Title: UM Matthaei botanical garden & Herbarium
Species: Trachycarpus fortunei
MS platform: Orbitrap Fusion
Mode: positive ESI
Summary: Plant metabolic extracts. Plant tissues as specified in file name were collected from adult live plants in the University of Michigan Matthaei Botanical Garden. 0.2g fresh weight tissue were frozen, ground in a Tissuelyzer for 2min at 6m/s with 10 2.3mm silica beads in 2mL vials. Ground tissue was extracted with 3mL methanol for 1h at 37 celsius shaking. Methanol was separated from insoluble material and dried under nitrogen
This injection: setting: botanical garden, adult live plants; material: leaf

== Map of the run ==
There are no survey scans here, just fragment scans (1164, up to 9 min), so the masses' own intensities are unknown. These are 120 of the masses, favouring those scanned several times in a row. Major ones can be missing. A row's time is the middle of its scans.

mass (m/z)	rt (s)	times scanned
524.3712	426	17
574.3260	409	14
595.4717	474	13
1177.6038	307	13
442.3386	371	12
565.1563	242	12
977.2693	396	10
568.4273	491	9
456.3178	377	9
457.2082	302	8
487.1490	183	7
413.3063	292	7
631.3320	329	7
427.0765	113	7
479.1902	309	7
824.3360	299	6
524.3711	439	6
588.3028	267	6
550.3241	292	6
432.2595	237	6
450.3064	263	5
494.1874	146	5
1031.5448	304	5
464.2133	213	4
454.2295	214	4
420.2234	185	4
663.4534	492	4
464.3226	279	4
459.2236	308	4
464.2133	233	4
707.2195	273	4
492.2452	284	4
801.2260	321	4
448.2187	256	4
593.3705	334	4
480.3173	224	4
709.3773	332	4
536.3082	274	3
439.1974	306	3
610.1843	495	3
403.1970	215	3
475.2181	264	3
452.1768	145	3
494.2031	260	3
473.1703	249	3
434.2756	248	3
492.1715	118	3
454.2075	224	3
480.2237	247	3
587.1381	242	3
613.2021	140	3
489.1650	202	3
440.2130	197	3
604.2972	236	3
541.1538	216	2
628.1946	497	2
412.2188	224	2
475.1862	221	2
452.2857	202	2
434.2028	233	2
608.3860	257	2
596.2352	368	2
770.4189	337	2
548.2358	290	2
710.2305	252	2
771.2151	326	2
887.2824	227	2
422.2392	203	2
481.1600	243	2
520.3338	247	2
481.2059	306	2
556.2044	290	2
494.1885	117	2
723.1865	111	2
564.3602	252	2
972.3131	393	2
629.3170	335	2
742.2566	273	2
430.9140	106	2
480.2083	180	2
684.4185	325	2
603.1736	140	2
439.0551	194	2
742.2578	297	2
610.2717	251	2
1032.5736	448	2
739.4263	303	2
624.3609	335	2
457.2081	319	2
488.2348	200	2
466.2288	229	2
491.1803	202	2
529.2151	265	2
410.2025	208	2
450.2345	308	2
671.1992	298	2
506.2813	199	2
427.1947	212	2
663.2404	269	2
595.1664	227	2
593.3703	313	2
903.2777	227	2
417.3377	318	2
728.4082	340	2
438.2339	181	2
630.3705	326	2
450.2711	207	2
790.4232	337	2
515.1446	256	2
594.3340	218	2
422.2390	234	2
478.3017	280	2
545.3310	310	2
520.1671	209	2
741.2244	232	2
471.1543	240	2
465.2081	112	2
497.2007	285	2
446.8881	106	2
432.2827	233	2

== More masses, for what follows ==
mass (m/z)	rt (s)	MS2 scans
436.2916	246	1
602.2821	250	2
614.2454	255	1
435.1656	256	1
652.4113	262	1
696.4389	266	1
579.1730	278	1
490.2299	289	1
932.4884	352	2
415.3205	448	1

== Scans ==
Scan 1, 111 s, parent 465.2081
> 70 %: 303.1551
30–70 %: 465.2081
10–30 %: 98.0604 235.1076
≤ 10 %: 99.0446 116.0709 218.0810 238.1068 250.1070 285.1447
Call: [M+H]+ of C19H32N2O11; a weak lead is COC1=C(NC(CCC(N)=O)COC2OC(CO)C(O)C(O)C2O)CC(O)(CO)CC1=O or something close to it. Confidence 0.52.
Structure candidates for C19H32N2O11 [M+H]+, most likely first: COC1=C(NC(CCC(N)=O)COC2OC(CO)C(O)C(O)C2O)CC(O)(CO)CC1=O: 0.26; COC1=C(NC(CCC(N)=O)COC2C(CO)OC(O)C(O)C2O)CC(O)(CO)CC1=O: 0.13; something else: 0.61
Assigned peaks: 465.2081: C19H33N2O11+ (precursor); 303.1551: C13H23N2O6+ loss of C6H10O5; 285.1447: C13H21N2O5+ loss of C6H12O6; 250.1070: C13H16NO4+; 235.1076: C12H15N2O3+; 116.0709: C5H10NO2+; 98.0604: C5H8NO+

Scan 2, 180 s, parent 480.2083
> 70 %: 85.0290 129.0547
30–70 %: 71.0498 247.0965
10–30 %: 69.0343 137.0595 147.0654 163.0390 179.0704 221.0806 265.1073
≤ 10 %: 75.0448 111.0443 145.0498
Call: C20H30O12, seen as [M+NH4]+. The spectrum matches Verbasoside, CC1OC(OC2C(O)C(CO)OC(OCCc3ccc(O)c(O)c3)C2O)C(O)C(O)C1O (MSI level 2). Stereochemistry is not determined.
Assigned peaks: 247.0965: C14H15O4+; 221.0806: C12H13O4+; 179.0704: C10H11O3+; 147.0654: C6H11O4+; 145.0498: C6H9O4+; 137.0595: C8H9O2+; 129.0547: C6H9O3+; 111.0443: C6H7O2+; 85.0290: C4H5O2+; 75.0448: C3H7O2+; 71.0498: C4H7O+; 69.0343: C4H5O+

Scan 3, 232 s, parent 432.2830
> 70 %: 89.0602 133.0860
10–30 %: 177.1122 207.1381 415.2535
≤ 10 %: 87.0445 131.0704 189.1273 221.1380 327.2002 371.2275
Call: [M+NH4]+ of C18H38O10, probably Nonaethylene glycol, OCCOCCOCCOCCOCCOCCOCCOCCOCCO. Confidence 0.88. Class: Organooxygen compounds.
Structure candidates for C18H38O10 [M+NH4]+, most likely first: Nonaethylene glycol, OCCOCCOCCOCCOCCOCCOCCOCCOCCO: 0.88; something else: 0.12
Assigned peaks: 415.2535: C18H39O10+ loss of NH3; 221.1380: C10H21O5+ (*CCOCCOCCOCCOCCO); 207.1381: C13H19O2+; 177.1122: C8H17O4+ (*CCOCCOCCOCCO); 133.0860: C6H13O3+ (*CCOCCOCCO); 89.0602: C4H9O2+ (*CCOCCO); 87.0445: C4H7O2+

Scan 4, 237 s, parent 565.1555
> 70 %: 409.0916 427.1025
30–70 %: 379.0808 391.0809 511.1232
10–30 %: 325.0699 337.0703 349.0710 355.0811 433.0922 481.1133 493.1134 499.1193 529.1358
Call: Neutral formula C26H28O14 ([M+H]+); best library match Isoschaftoside, SMILES O=c1cc(-c2ccc(O)cc2)oc2c(C3OC(CO)C(O)C(O)C3O)c(O)c(C3OCC(O)C(O)C3O)c(O)c12. The isomer Schaftoside (O=c1cc(-c2ccc(O)cc2)oc2c(C3OCC(O)C(O)C3O)c(O)c(C3OC(CO)C(O)C(O)C3O)c(O)c12) fits about as well.
Assigned peaks: 529.1358: C26H25O12+ loss of 2 H2O; 511.1232: C26H23O11+ loss of 3 H2O; 493.1134: C26H21O10+; 481.1133: C25H21O10+; 433.0922: C24H17O8+; 427.1025: C22H19O9+ loss of C4H10O5; 355.0811: C19H15O7+; 337.0703: C19H13O6+; 325.0699: C18H13O6+

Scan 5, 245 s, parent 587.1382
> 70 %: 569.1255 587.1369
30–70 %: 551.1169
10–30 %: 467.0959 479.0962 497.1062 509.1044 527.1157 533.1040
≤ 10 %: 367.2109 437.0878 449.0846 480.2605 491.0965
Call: Appears at about the same time as scan 4, and the two masses fit one molecule, C26H28O14, as [M+H]+ there and [M+Na]+ here. Going by this scan only: Tentative: Schaftoside (C26H28O14, [M+Na]+), O=c1cc(-c2ccc(O)cc2)oc2c(C3OCC(O)C(O)C3O)c(O)c(C3OC(CO)C(O)C(O)C3O)c(O)c12, or a close isomer. Could also be Isoschaftoside (O=c1cc(-c2ccc(O)cc2)oc2c(C3OC(CO)C(O)C(O)C3O)c(O)c(C3OCC(O)C(O)C3O)c(O)c12).
Assigned peaks: 587.1369: C26H28NaO14+ (precursor); 569.1255: C26H26NaO13+ loss of H2O; 527.1157: C24H24NaO12+ loss of C2H4O2; 509.1044: C24H22NaO11+ loss of C2H6O3; 449.0846: C22H18NaO9+ loss of C4H10O5; 437.0878: C23H17O9+

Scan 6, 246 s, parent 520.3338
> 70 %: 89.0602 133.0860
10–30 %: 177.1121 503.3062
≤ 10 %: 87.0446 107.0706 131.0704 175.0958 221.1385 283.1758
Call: Putatively undecaethylene glycol (C22H46O12, [M+NH4]+): OCCOCCOCCOCCOCCOCCOCCOCCOCCOCCOCCO.
Assigned peaks: 503.3062: C22H47O12+ loss of NH3; 221.1385: C10H21O5+ (*CCOCCOCCOCCOCCO); 177.1121: C8H17O4+ (*CCOCCOCCOCCO); 175.0958: C8H15O4+; 133.0860: C6H13O3+ (*CCOCCOCCO); 131.0704: C6H11O3+; 89.0602: C4H9O2+ (*CCOCCO); 87.0446: C4H7O2+

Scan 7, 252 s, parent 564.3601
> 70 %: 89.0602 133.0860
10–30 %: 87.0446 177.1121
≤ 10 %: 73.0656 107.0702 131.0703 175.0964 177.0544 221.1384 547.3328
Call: [M+NH4]+, C24H50O13, OCCOCCOCCOCCOCCOCCOCCOCCOCCOCCOCCOCCO, dodecaethylene glycol [level 2].
Assigned peaks: 547.3328: C24H51O13+ loss of NH3; 221.1384: C10H21O5+ (*CCOCCOCCOCCOCCO); 177.1121: C8H17O4+ (*CCOCCOCCOCCO); 175.0964: C8H15O4+; 133.0860: C6H13O3+ (*CCOCCOCCO); 131.0703: C6H11O3+; 89.0602: C4H9O2+ (*CCOCCO); 87.0446: C4H7O2+; 73.0656: C4H9O+

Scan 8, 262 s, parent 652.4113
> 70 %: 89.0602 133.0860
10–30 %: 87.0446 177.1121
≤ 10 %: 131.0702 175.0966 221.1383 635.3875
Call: Tentative: HO-PEG14-OH (C28H58O15, [M+NH4]+), OCCOCCOCCOCCOCCOCCOCCOCCOCCOCCOCCOCCOCCOCCO, or a close isomer.
Assigned peaks: 635.3875: C28H59O15+ loss of NH3; 221.1383: C10H21O5+; 177.1121: C8H17O4+; 175.0966: C8H15O4+; 133.0860: C6H13O3+; 131.0702: C6H11O3+; 89.0602: C4H9O2+; 87.0446: C4H7O2+

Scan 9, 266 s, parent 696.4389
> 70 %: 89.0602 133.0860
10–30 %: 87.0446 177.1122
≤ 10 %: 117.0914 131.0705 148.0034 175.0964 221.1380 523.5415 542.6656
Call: [M+NH4]+ of C30H62O16, probably HO-PEG15-OH, OCCOCCOCCOCCOCCOCCOCCOCCOCCOCCOCCOCCOCCOCCOCCO. Confidence 0.89.
Structure candidates for C30H62O16 [M+NH4]+, most likely first: HO-PEG15-OH, OCCOCCOCCOCCOCCOCCOCCOCCOCCOCCOCCOCCOCCOCCOCCO: 0.89; something else: 0.11
Assigned peaks: 177.1122: C8H17O4+ (*CCOCCOCCOCCO); 133.0860: C6H13O3+ (*CCOCCOCCO); 131.0705: C6H11O3+; 89.0602: C4H9O2+ (*CCOCCO); 87.0446: C4H7O2+

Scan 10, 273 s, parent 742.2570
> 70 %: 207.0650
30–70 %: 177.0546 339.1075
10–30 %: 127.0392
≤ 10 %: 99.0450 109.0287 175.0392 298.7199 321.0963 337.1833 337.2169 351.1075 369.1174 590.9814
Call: [M+NH4]+ of C33H40O18; a weak lead is COc1cc(C=CC(=O)OC2C(O)C(CO)OC(OC3(CO)OC(COC(=O)C=Cc4cc(OC)c(O)c(OC)c4)C(O)C3O)C2O)ccc1O or something close to it. Confidence 0.52. Class: Cinnamic acids and derivatives.
Assigned peaks: 369.1174: C17H21O9+; 351.1075: C17H19O8+; 339.1075: C16H19O8+; 321.0963: C16H17O7+; 207.0650: C11H11O4+; 177.0546: C10H9O3+; 175.0392: C10H7O3+; 127.0392: C6H7O3+

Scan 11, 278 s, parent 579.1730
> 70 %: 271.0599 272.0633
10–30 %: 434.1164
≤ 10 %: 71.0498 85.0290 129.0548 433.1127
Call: [M+H]+ of C27H30O14; a weak lead is Isorhoifolin, CC1OC(OCC2OC(Oc3cc(O)c4c(=O)cc(-c5ccc(O)cc5)oc4c3)C(O)C(O)C2O)C(O)C(O)C1O or something close to it. Confidence 0.66.
Assigned peaks: 433.1127: C21H21O10+ loss of C6H10O4; 271.0599: C15H11O5+; 85.0290: C4H5O2+; 71.0498: C4H7O+

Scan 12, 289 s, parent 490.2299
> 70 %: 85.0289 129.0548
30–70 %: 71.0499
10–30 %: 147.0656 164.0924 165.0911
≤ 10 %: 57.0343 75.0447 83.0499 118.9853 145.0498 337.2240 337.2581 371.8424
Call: [M+NH4]+ of C22H32O11; a weak lead is Eugenol rutinoside, C=CCc1ccc(OC2OC(COC3OC(C)C(O)C(O)C3O)C(O)C(O)C2O)c(OC)c1 or something close to it. Confidence 0.52.
Structure candidates for C22H32O11 [M+NH4]+, most likely first: Eugenol rutinoside, C=CCc1ccc(OC2OC(COC3OC(C)C(O)C(O)C3O)C(O)C(O)C2O)c(OC)c1: 0.35; something else: 0.65
Assigned peaks: 337.2240: C16H33O7+ loss of C6H3NO4; 165.0911: C10H13O2+; 164.0924: C6H14NO4+; 147.0656: C6H11O4+; 145.0498: C6H9O4+; 129.0548: C6H9O3+; 85.0289: C4H5O2+; 75.0447: C3H7O2+; 71.0499: C4H7O+; 57.0343: C3H5O+

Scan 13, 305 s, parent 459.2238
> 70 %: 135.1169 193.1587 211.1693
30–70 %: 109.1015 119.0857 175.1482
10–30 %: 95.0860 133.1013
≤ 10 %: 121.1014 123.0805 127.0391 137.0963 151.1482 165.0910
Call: [M+H]+ of C22H34O10; a weak lead is CC1=CC(=O)CC(C)(C)C1CCC(C)OC1OC(COC(=O)CC(=O)O)C(O)C(O)C1O or something close to it. Confidence 0.70.
Assigned peaks: 211.1693: C13H23O2+; 193.1587: C13H21O+; 175.1482: C13H19+; 165.0910: C10H13O2+; 151.1482: C11H19+; 137.0963: C9H13O+; 135.1169: C10H15+; 133.1013: C10H13+; 127.0391: C6H7O3+; 123.0805: C8H11O+; 121.1014: C9H13+; 119.0857: C9H11+; 109.1015: C8H13+; 95.0860: C7H11+

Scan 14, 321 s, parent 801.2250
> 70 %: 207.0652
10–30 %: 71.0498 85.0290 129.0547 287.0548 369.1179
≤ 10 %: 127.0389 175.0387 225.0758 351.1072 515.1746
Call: [M+H]+ of C38H40O19; a weak lead is COc1cc(C=CC(=O)OC2C(Oc3c(-c4ccc(O)cc4)oc4cc(O)cc(O)c4c3=O)OC(COC3OC(C)C(O)C(O)C3O)C(O)C2O)cc(OC)c1O or something close to it. Confidence 0.52.
Structure candidates for C38H40O19 [M+H]+, most likely first: COc1cc(C=CC(=O)OC2C(Oc3c(-c4ccc(O)cc4)oc4cc(O)cc(O)c4c3=O)OC(COC3OC(C)C(O)C(O)C3O)C(O)C2O)cc(OC)c1O: 0.35; COc1cc(C=CC(=O)OCC2OC(Oc3c(-c4ccc(O)cc4)oc4cc(OC5OC(C)C(O)C(O)C5O)cc(O)c4c3=O)C(O)C(O)C2O)cc(OC)c1O: 0.05; something else: 0.60
Assigned peaks: 369.1179: C17H21O9+; 351.1072: C17H19O8+; 287.0548: C15H11O6+; 225.0758: C11H13O5+; 207.0652: C11H11O4+; 175.0387: C10H7O3+; 129.0547: C6H9O3+; 85.0290: C4H5O2+; 71.0498: C4H7O+

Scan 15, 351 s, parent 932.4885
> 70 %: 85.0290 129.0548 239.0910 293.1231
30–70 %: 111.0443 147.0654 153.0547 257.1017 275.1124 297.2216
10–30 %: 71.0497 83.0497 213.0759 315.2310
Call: [M+NH4]+ of C45H70O19; a weak lead is CC(=O)C1=CCC2C3CC=C4CC(OC5OC(CO)C(OC6OC(C)C(OC7OC(C)C(O)C(O)C7O)C(O)C6O)C(O)C5OC5OC(C)C(O)C(O)C5O)CCC4(C)C3CCC12C or something close to it. Confidence 0.52. Class: Steroids and steroid derivatives.
Structure candidates for C45H70O19 [M+NH4]+, most likely first: CC(=O)C1=CCC2C3CC=C4CC(OC5OC(CO)C(OC6OC(C)C(OC7OC(C)C(O)C(O)C7O)C(O)C6O)C(O)C5OC5OC(C)C(O)C(O)C5O)CCC4(C)C3CCC12C: 0.20; CC(=O)C1=CCC2C3CC=C4CC(OC5OC(CO)C(OC6OC(C)C(OC7OC(C)C(OC8OC(C)C(O)C(O)C8O)C(O)C7O)C(O)C6O)C(O)C5O)CCC4(C)C3CCC12C: 0.14; something else: 0.66
Assigned peaks: 315.2310: C21H31O2+; 297.2216: C21H29O+; 293.1231: C12H21O8+; 275.1124: C12H19O7+; 257.1017: C12H17O6+; 239.0910: C12H15O5+; 213.0759: C10H13O5+; 153.0547: C8H9O3+; 147.0654: C6H11O4+; 129.0548: C6H9O3+; 111.0443: C6H7O2+; 85.0290: C4H5O2+; 83.0497: C5H7O+; 71.0497: C4H7O+

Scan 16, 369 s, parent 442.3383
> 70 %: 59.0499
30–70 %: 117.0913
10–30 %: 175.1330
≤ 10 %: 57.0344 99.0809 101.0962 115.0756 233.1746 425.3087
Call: [M+NH4]+ of C21H44O8, probably PPG (7), CC(O)COC(C)COC(C)COC(C)COC(C)COC(C)COC(C)CO. Confidence 0.86.
Structure candidates for C21H44O8 [M+NH4]+, most likely first: PPG (7), CC(O)COC(C)COC(C)COC(C)COC(C)COC(C)COC(C)CO: 0.86; CC(O)COCC(C)OCC(C)OCC(C)OCC(C)OCC(C)OCC(C)O: 0.03; something else: 0.11
Assigned peaks: 233.1746: C12H25O4+; 175.1330: C9H19O3+; 117.0913: C6H13O2+; 115.0756: C6H11O2+; 59.0499: C3H7O+; 57.0344: C3H5O+

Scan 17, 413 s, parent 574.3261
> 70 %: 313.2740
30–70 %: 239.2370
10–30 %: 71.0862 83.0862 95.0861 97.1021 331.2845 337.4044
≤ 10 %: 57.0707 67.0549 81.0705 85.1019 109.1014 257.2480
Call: Tentatively the lipid SQMG 16:0 (C25H48O11S, [M+NH4]+). Confidence 0.67.
Assigned peaks: 331.2845: C19H39O4+; 313.2740: C19H37O3+; 257.2480: C16H33O2+; 239.2370: C16H31O+; 109.1014: C8H13+; 97.1021: C7H13+; 95.0861: C7H11+; 85.1019: C6H13+; 83.0862: C6H11+; 81.0705: C6H9+; 71.0862: C5H11+; 67.0549: C5H7+; 57.0707: C4H9+

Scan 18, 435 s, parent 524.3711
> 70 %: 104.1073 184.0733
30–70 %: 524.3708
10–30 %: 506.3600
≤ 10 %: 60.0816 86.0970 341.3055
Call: Level 3: LPC 18:0 | C26H54NO7P | [M+H]+.
Assigned peaks: 524.3708: C26H55NO7P+ (precursor); 506.3600: C26H53NO6P+ loss of H2O; 184.0733: C5H15NO4P+; 104.1073: C5H14NO+; 86.0970: C5H12N+

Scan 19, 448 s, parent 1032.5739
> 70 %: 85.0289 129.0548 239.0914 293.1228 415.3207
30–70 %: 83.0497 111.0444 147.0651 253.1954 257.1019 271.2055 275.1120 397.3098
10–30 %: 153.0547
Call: [M+NH4]+ of C51H82O20; a weak lead is CC1CCC2(OC1)OC1CC3C4CC=C5CC(OC6OC(CO)C(OC7OC(C)C(O)C(O)C7O)C(O)C6OC6OC(C)C(OC7OC(C)C(O)C(O)C7O)C(O)C6O)CCC5(C)C4CCC3(C)C1C2C or something close to it. Confidence 0.51.
Assigned peaks: 415.3207: C27H43O3+; 397.3098: C27H41O2+; 293.1228: C12H21O8+; 275.1120: C12H19O7+; 271.2055: C19H27O+; 257.1019: C12H17O6+; 253.1954: C19H25+; 239.0914: C12H15O5+; 153.0547: C8H9O3+; 147.0651: C6H11O4+; 129.0548: C6H9O3+; 111.0444: C6H7O2+; 85.0289: C4H5O2+; 83.0497: C5H7O+

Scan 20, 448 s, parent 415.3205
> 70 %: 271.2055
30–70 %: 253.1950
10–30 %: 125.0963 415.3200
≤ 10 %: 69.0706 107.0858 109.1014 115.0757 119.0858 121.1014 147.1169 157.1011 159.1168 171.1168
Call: diosgenin, C27H42O3, [M+H]+, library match (level 2). SMILES CC1CCC2(OC1)OC1CC3C4CC=C5CC(O)CCC5(C)C4CCC3(C)C1C2C.
Assigned peaks: 415.3200: C27H43O3+ (precursor); 271.2055: C19H27O+ loss of C8H16O2; 253.1950: C19H25+ loss of C8H18O3; 171.1168: C13H15+; 159.1168: C12H15+; 157.1011: C12H13+; 147.1169: C11H15+; 125.0963: C8H13O+; 121.1014: C9H13+; 119.0858: C9H11+; 115.0757: C6H11O2+; 109.1014: C8H13+; 107.0858: C8H11+

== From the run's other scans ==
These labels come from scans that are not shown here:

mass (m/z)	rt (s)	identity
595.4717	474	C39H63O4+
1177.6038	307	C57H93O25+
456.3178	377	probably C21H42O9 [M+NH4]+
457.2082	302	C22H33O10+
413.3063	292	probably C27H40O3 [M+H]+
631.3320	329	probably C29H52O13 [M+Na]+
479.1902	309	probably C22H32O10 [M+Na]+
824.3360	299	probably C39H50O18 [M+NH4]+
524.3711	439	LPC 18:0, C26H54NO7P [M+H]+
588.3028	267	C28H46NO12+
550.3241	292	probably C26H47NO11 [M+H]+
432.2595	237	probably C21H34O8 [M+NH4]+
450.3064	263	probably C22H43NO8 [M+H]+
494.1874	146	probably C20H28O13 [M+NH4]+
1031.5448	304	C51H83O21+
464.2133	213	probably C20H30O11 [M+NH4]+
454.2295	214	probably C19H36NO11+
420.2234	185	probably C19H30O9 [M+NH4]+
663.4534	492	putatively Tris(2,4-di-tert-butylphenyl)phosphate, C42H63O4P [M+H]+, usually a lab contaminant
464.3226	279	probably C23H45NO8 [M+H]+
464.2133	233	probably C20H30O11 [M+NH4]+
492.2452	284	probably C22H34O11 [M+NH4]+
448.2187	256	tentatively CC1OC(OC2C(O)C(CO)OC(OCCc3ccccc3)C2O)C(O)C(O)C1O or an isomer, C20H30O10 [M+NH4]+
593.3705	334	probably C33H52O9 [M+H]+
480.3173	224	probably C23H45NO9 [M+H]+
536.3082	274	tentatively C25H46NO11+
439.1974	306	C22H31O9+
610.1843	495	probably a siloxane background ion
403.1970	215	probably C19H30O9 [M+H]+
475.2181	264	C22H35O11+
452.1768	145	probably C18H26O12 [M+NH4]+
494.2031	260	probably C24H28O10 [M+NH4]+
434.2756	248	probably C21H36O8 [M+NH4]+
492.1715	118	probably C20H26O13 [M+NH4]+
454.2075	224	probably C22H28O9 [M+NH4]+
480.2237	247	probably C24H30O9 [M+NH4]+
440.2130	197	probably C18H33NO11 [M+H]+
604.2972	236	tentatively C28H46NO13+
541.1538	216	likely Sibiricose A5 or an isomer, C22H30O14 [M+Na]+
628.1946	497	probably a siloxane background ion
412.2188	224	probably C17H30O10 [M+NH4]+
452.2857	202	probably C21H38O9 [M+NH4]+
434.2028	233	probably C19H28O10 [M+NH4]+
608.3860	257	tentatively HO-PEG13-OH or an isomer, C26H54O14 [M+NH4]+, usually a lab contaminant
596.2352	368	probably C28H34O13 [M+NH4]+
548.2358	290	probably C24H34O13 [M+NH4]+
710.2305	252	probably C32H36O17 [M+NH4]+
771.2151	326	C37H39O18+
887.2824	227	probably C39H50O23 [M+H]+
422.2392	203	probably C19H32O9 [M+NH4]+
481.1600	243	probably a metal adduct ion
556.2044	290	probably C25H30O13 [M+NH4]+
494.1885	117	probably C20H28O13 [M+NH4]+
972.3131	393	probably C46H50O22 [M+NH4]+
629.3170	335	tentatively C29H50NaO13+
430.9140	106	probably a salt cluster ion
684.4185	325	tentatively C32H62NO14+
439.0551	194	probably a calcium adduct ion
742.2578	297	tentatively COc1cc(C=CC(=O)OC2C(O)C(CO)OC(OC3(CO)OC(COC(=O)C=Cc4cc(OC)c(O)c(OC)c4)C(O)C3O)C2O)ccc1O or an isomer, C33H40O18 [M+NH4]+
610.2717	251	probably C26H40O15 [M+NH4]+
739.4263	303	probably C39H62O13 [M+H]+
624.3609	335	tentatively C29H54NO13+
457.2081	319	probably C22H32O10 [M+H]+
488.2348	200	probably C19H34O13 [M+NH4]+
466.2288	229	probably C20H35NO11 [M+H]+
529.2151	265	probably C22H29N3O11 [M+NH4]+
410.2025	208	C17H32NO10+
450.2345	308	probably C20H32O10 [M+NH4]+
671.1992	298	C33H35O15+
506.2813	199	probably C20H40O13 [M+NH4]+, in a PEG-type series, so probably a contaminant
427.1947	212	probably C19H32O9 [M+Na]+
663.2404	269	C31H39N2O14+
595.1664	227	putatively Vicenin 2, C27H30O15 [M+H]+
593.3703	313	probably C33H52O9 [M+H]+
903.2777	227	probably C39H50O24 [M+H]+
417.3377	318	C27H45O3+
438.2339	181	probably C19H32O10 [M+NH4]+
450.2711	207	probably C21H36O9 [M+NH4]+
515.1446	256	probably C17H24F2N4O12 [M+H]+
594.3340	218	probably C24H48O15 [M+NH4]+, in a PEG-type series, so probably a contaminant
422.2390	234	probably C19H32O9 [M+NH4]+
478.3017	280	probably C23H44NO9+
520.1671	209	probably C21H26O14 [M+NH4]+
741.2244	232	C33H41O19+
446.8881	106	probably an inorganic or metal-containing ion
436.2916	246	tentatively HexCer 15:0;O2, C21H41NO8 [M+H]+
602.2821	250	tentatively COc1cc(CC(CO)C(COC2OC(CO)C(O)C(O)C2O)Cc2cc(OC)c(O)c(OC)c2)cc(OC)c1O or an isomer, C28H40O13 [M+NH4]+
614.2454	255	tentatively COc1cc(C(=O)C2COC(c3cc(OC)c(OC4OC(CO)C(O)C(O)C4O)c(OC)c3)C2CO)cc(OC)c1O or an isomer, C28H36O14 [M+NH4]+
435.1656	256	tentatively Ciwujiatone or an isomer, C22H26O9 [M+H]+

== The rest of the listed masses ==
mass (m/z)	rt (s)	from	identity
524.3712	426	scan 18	LPC 18:0, C26H54NO7P [M+H]+
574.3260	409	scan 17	tentatively SQMG 16:0, C25H48O11S [M+NH4]+
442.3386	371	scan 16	likely PPG (7), C21H44O8 [M+NH4]+, usually a lab contaminant
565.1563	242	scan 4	putatively Isoschaftoside or an isomer, C26H28O14 [M+H]+
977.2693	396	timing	probably [M+Na]+ of the molecule that gives 972.3131 (C46H50O22)
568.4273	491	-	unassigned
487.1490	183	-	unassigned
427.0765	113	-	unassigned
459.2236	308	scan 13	tentatively CC1=CC(=O)CC(C)(C)C1CCC(C)OC1OC(COC(=O)CC(=O)O)C(O)C(O)C1O or an isomer, C22H34O10 [M+H]+
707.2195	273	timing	probably [M+H-H2O]+ of the molecule that gives 742.2566 (C33H40O18)
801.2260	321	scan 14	tentatively COc1cc(C=CC(=O)OC2C(Oc3c(-c4ccc(O)cc4)oc4cc(O)cc(O)c4c3=O)OC(COC3OC(C)C(O)C(O)C3O)C(O)C2O)cc(OC)c1O or an isomer, C38H40O19 [M+H]+
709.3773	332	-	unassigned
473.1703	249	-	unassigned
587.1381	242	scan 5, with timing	tentatively Schaftoside or an isomer, C26H28O14 [M+Na]+, though it may just be [M+Na]+ of the molecule that gives 565.1563 (putatively Isoschaftoside or an isomer)
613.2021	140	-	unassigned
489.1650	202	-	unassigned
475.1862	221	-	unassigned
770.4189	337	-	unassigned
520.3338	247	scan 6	putatively undecaethylene glycol, C22H46O12 [M+NH4]+, usually a lab contaminant
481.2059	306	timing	probably [M+Na]+ of the molecule that gives 459.2236 (C22H34O10)
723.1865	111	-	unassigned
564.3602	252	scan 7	putatively dodecaethylene glycol, C24H50O13 [M+NH4]+, usually a lab contaminant
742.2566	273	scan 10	tentatively COc1cc(C=CC(=O)OC2C(O)C(CO)OC(OC3(CO)OC(COC(=O)C=Cc4cc(OC)c(O)c(OC)c4)C(O)C3O)C2O)ccc1O or an isomer, C33H40O18 [M+NH4]+
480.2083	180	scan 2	putatively Verbasoside or an isomer, C20H30O12 [M+NH4]+
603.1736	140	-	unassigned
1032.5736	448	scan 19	tentatively CC1CCC2(OC1)OC1CC3C4CC=C5CC(OC6OC(CO)C(OC7OC(C)C(O)C(O)C7O)C(O)C6OC6OC(C)C(OC7OC(C)C(O)C(O)C7O)C(O)C6O)CCC5(C)C4CCC3(C)C1C2C or an isomer, C51H82O20 [M+NH4]+
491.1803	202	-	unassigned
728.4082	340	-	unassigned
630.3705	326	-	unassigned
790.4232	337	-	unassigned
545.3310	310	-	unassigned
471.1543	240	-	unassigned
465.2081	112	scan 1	tentatively COC1=C(NC(CCC(N)=O)COC2OC(CO)C(O)C(O)C2O)CC(O)(CO)CC1=O or an isomer, C19H32N2O11 [M+H]+
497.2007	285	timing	probably [M+Na]+ of the molecule that gives 492.2452 (C22H34O11)
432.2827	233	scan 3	likely Nonaethylene glycol, C18H38O10 [M+NH4]+, usually a lab contaminant
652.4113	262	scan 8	tentatively HO-PEG14-OH or an isomer, C28H58O15 [M+NH4]+, usually a lab contaminant
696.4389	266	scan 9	likely HO-PEG15-OH, C30H62O16 [M+NH4]+, usually a lab contaminant
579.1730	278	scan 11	tentatively Isorhoifolin or an isomer, C27H30O14 [M+H]+
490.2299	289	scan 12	tentatively Eugenol rutinoside or an isomer, C22H32O11 [M+NH4]+
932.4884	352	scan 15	tentatively CC(=O)C1=CCC2C3CC=C4CC(OC5OC(CO)C(OC6OC(C)C(OC7OC(C)C(O)C(O)C7O)C(O)C6O)C(O)C5OC5OC(C)C(O)C(O)C5O)CCC4(C)C3CCC12C or an isomer, C45H70O19 [M+NH4]+
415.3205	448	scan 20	putatively diosgenin, C27H42O3 [M+H]+

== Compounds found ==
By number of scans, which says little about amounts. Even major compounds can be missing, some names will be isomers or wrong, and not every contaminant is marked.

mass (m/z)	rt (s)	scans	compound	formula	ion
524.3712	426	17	LPC 18:0	C26H54NO7P	[M+H]+
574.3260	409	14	tentatively SQMG 16:0	C25H48O11S	[M+NH4]+
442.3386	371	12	likely PPG (7), usually a lab contaminant	C21H44O8	[M+NH4]+
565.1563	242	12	putatively Isoschaftoside or an isomer	C26H28O14	[M+H]+
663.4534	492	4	putatively Tris(2,4-di-tert-butylphenyl)phosphate, usually a lab contaminant	C42H63O4P	[M+H]+
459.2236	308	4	tentatively CC1=CC(=O)CC(C)(C)C1CCC(C)OC1OC(COC(=O)CC(=O)O)C(O)C(O)C1O or an isomer	C22H34O10	[M+H]+
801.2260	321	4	tentatively COc1cc(C=CC(=O)OC2C(Oc3c(-c4ccc(O)cc4)oc4cc(O)cc(O)c4c3=O)OC(COC3OC(C)C(O)C(O)C3O)C(O)C2O)cc(OC)c1O or an isomer	C38H40O19	[M+H]+
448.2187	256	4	tentatively CC1OC(OC2C(O)C(CO)OC(OCCc3ccccc3)C2O)C(O)C(O)C1O or an isomer	C20H30O10	[M+NH4]+
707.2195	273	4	tentatively COc1cc(C=CC(=O)OC2C(O)C(CO)OC(OC3(CO)OC(COC(=O)C=Cc4cc(OC)c(O)c(OC)c4)C(O)C3O)C2O)ccc1O or an isomer	C33H40O18	probably [M+H-H2O]+
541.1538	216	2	likely Sibiricose A5 or an isomer	C22H30O14	[M+Na]+
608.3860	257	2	tentatively HO-PEG13-OH or an isomer, usually a lab contaminant	C26H54O14	[M+NH4]+
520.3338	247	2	putatively undecaethylene glycol, usually a lab contaminant	C22H46O12	[M+NH4]+
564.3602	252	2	putatively dodecaethylene glycol, usually a lab contaminant	C24H50O13	[M+NH4]+
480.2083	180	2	putatively Verbasoside or an isomer	C20H30O12	[M+NH4]+
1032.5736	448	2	tentatively CC1CCC2(OC1)OC1CC3C4CC=C5CC(OC6OC(CO)C(OC7OC(C)C(O)C(O)C7O)C(O)C6OC6OC(C)C(OC7OC(C)C(O)C(O)C7O)C(O)C6O)CCC5(C)C4CCC3(C)C1C2C or an isomer	C51H82O20	[M+NH4]+
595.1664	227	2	putatively Vicenin 2	C27H30O15	[M+H]+
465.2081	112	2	tentatively COC1=C(NC(CCC(N)=O)COC2OC(CO)C(O)C(O)C2O)CC(O)(CO)CC1=O or an isomer	C19H32N2O11	[M+H]+
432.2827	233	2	likely Nonaethylene glycol, usually a lab contaminant	C18H38O10	[M+NH4]+
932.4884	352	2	tentatively CC(=O)C1=CCC2C3CC=C4CC(OC5OC(CO)C(OC6OC(C)C(OC7OC(C)C(O)C(O)C7O)C(O)C6O)C(O)C5OC5OC(C)C(O)C(O)C5O)CCC4(C)C3CCC12C or an isomer	C45H70O19	[M+NH4]+
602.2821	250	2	tentatively COc1cc(CC(CO)C(COC2OC(CO)C(O)C(O)C2O)Cc2cc(OC)c(O)c(OC)c2)cc(OC)c1O or an isomer	C28H40O13	[M+NH4]+
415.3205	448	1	putatively diosgenin	C27H42O3	[M+H]+
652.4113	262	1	tentatively HO-PEG14-OH or an isomer, usually a lab contaminant	C28H58O15	[M+NH4]+
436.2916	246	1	tentatively HexCer 15:0;O2	C21H41NO8	[M+H]+
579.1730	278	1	tentatively Isorhoifolin or an isomer	C27H30O14	[M+H]+
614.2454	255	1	tentatively COc1cc(C(=O)C2COC(c3cc(OC)c(OC4OC(CO)C(O)C(O)C4O)c(OC)c3)C2CO)cc(OC)c1O or an isomer	C28H36O14	[M+NH4]+
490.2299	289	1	tentatively Eugenol rutinoside or an isomer	C22H32O11	[M+NH4]+
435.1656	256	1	tentatively Ciwujiatone or an isomer	C22H26O9	[M+H]+
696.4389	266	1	likely HO-PEG15-OH, usually a lab contaminant	C30H62O16	[M+NH4]+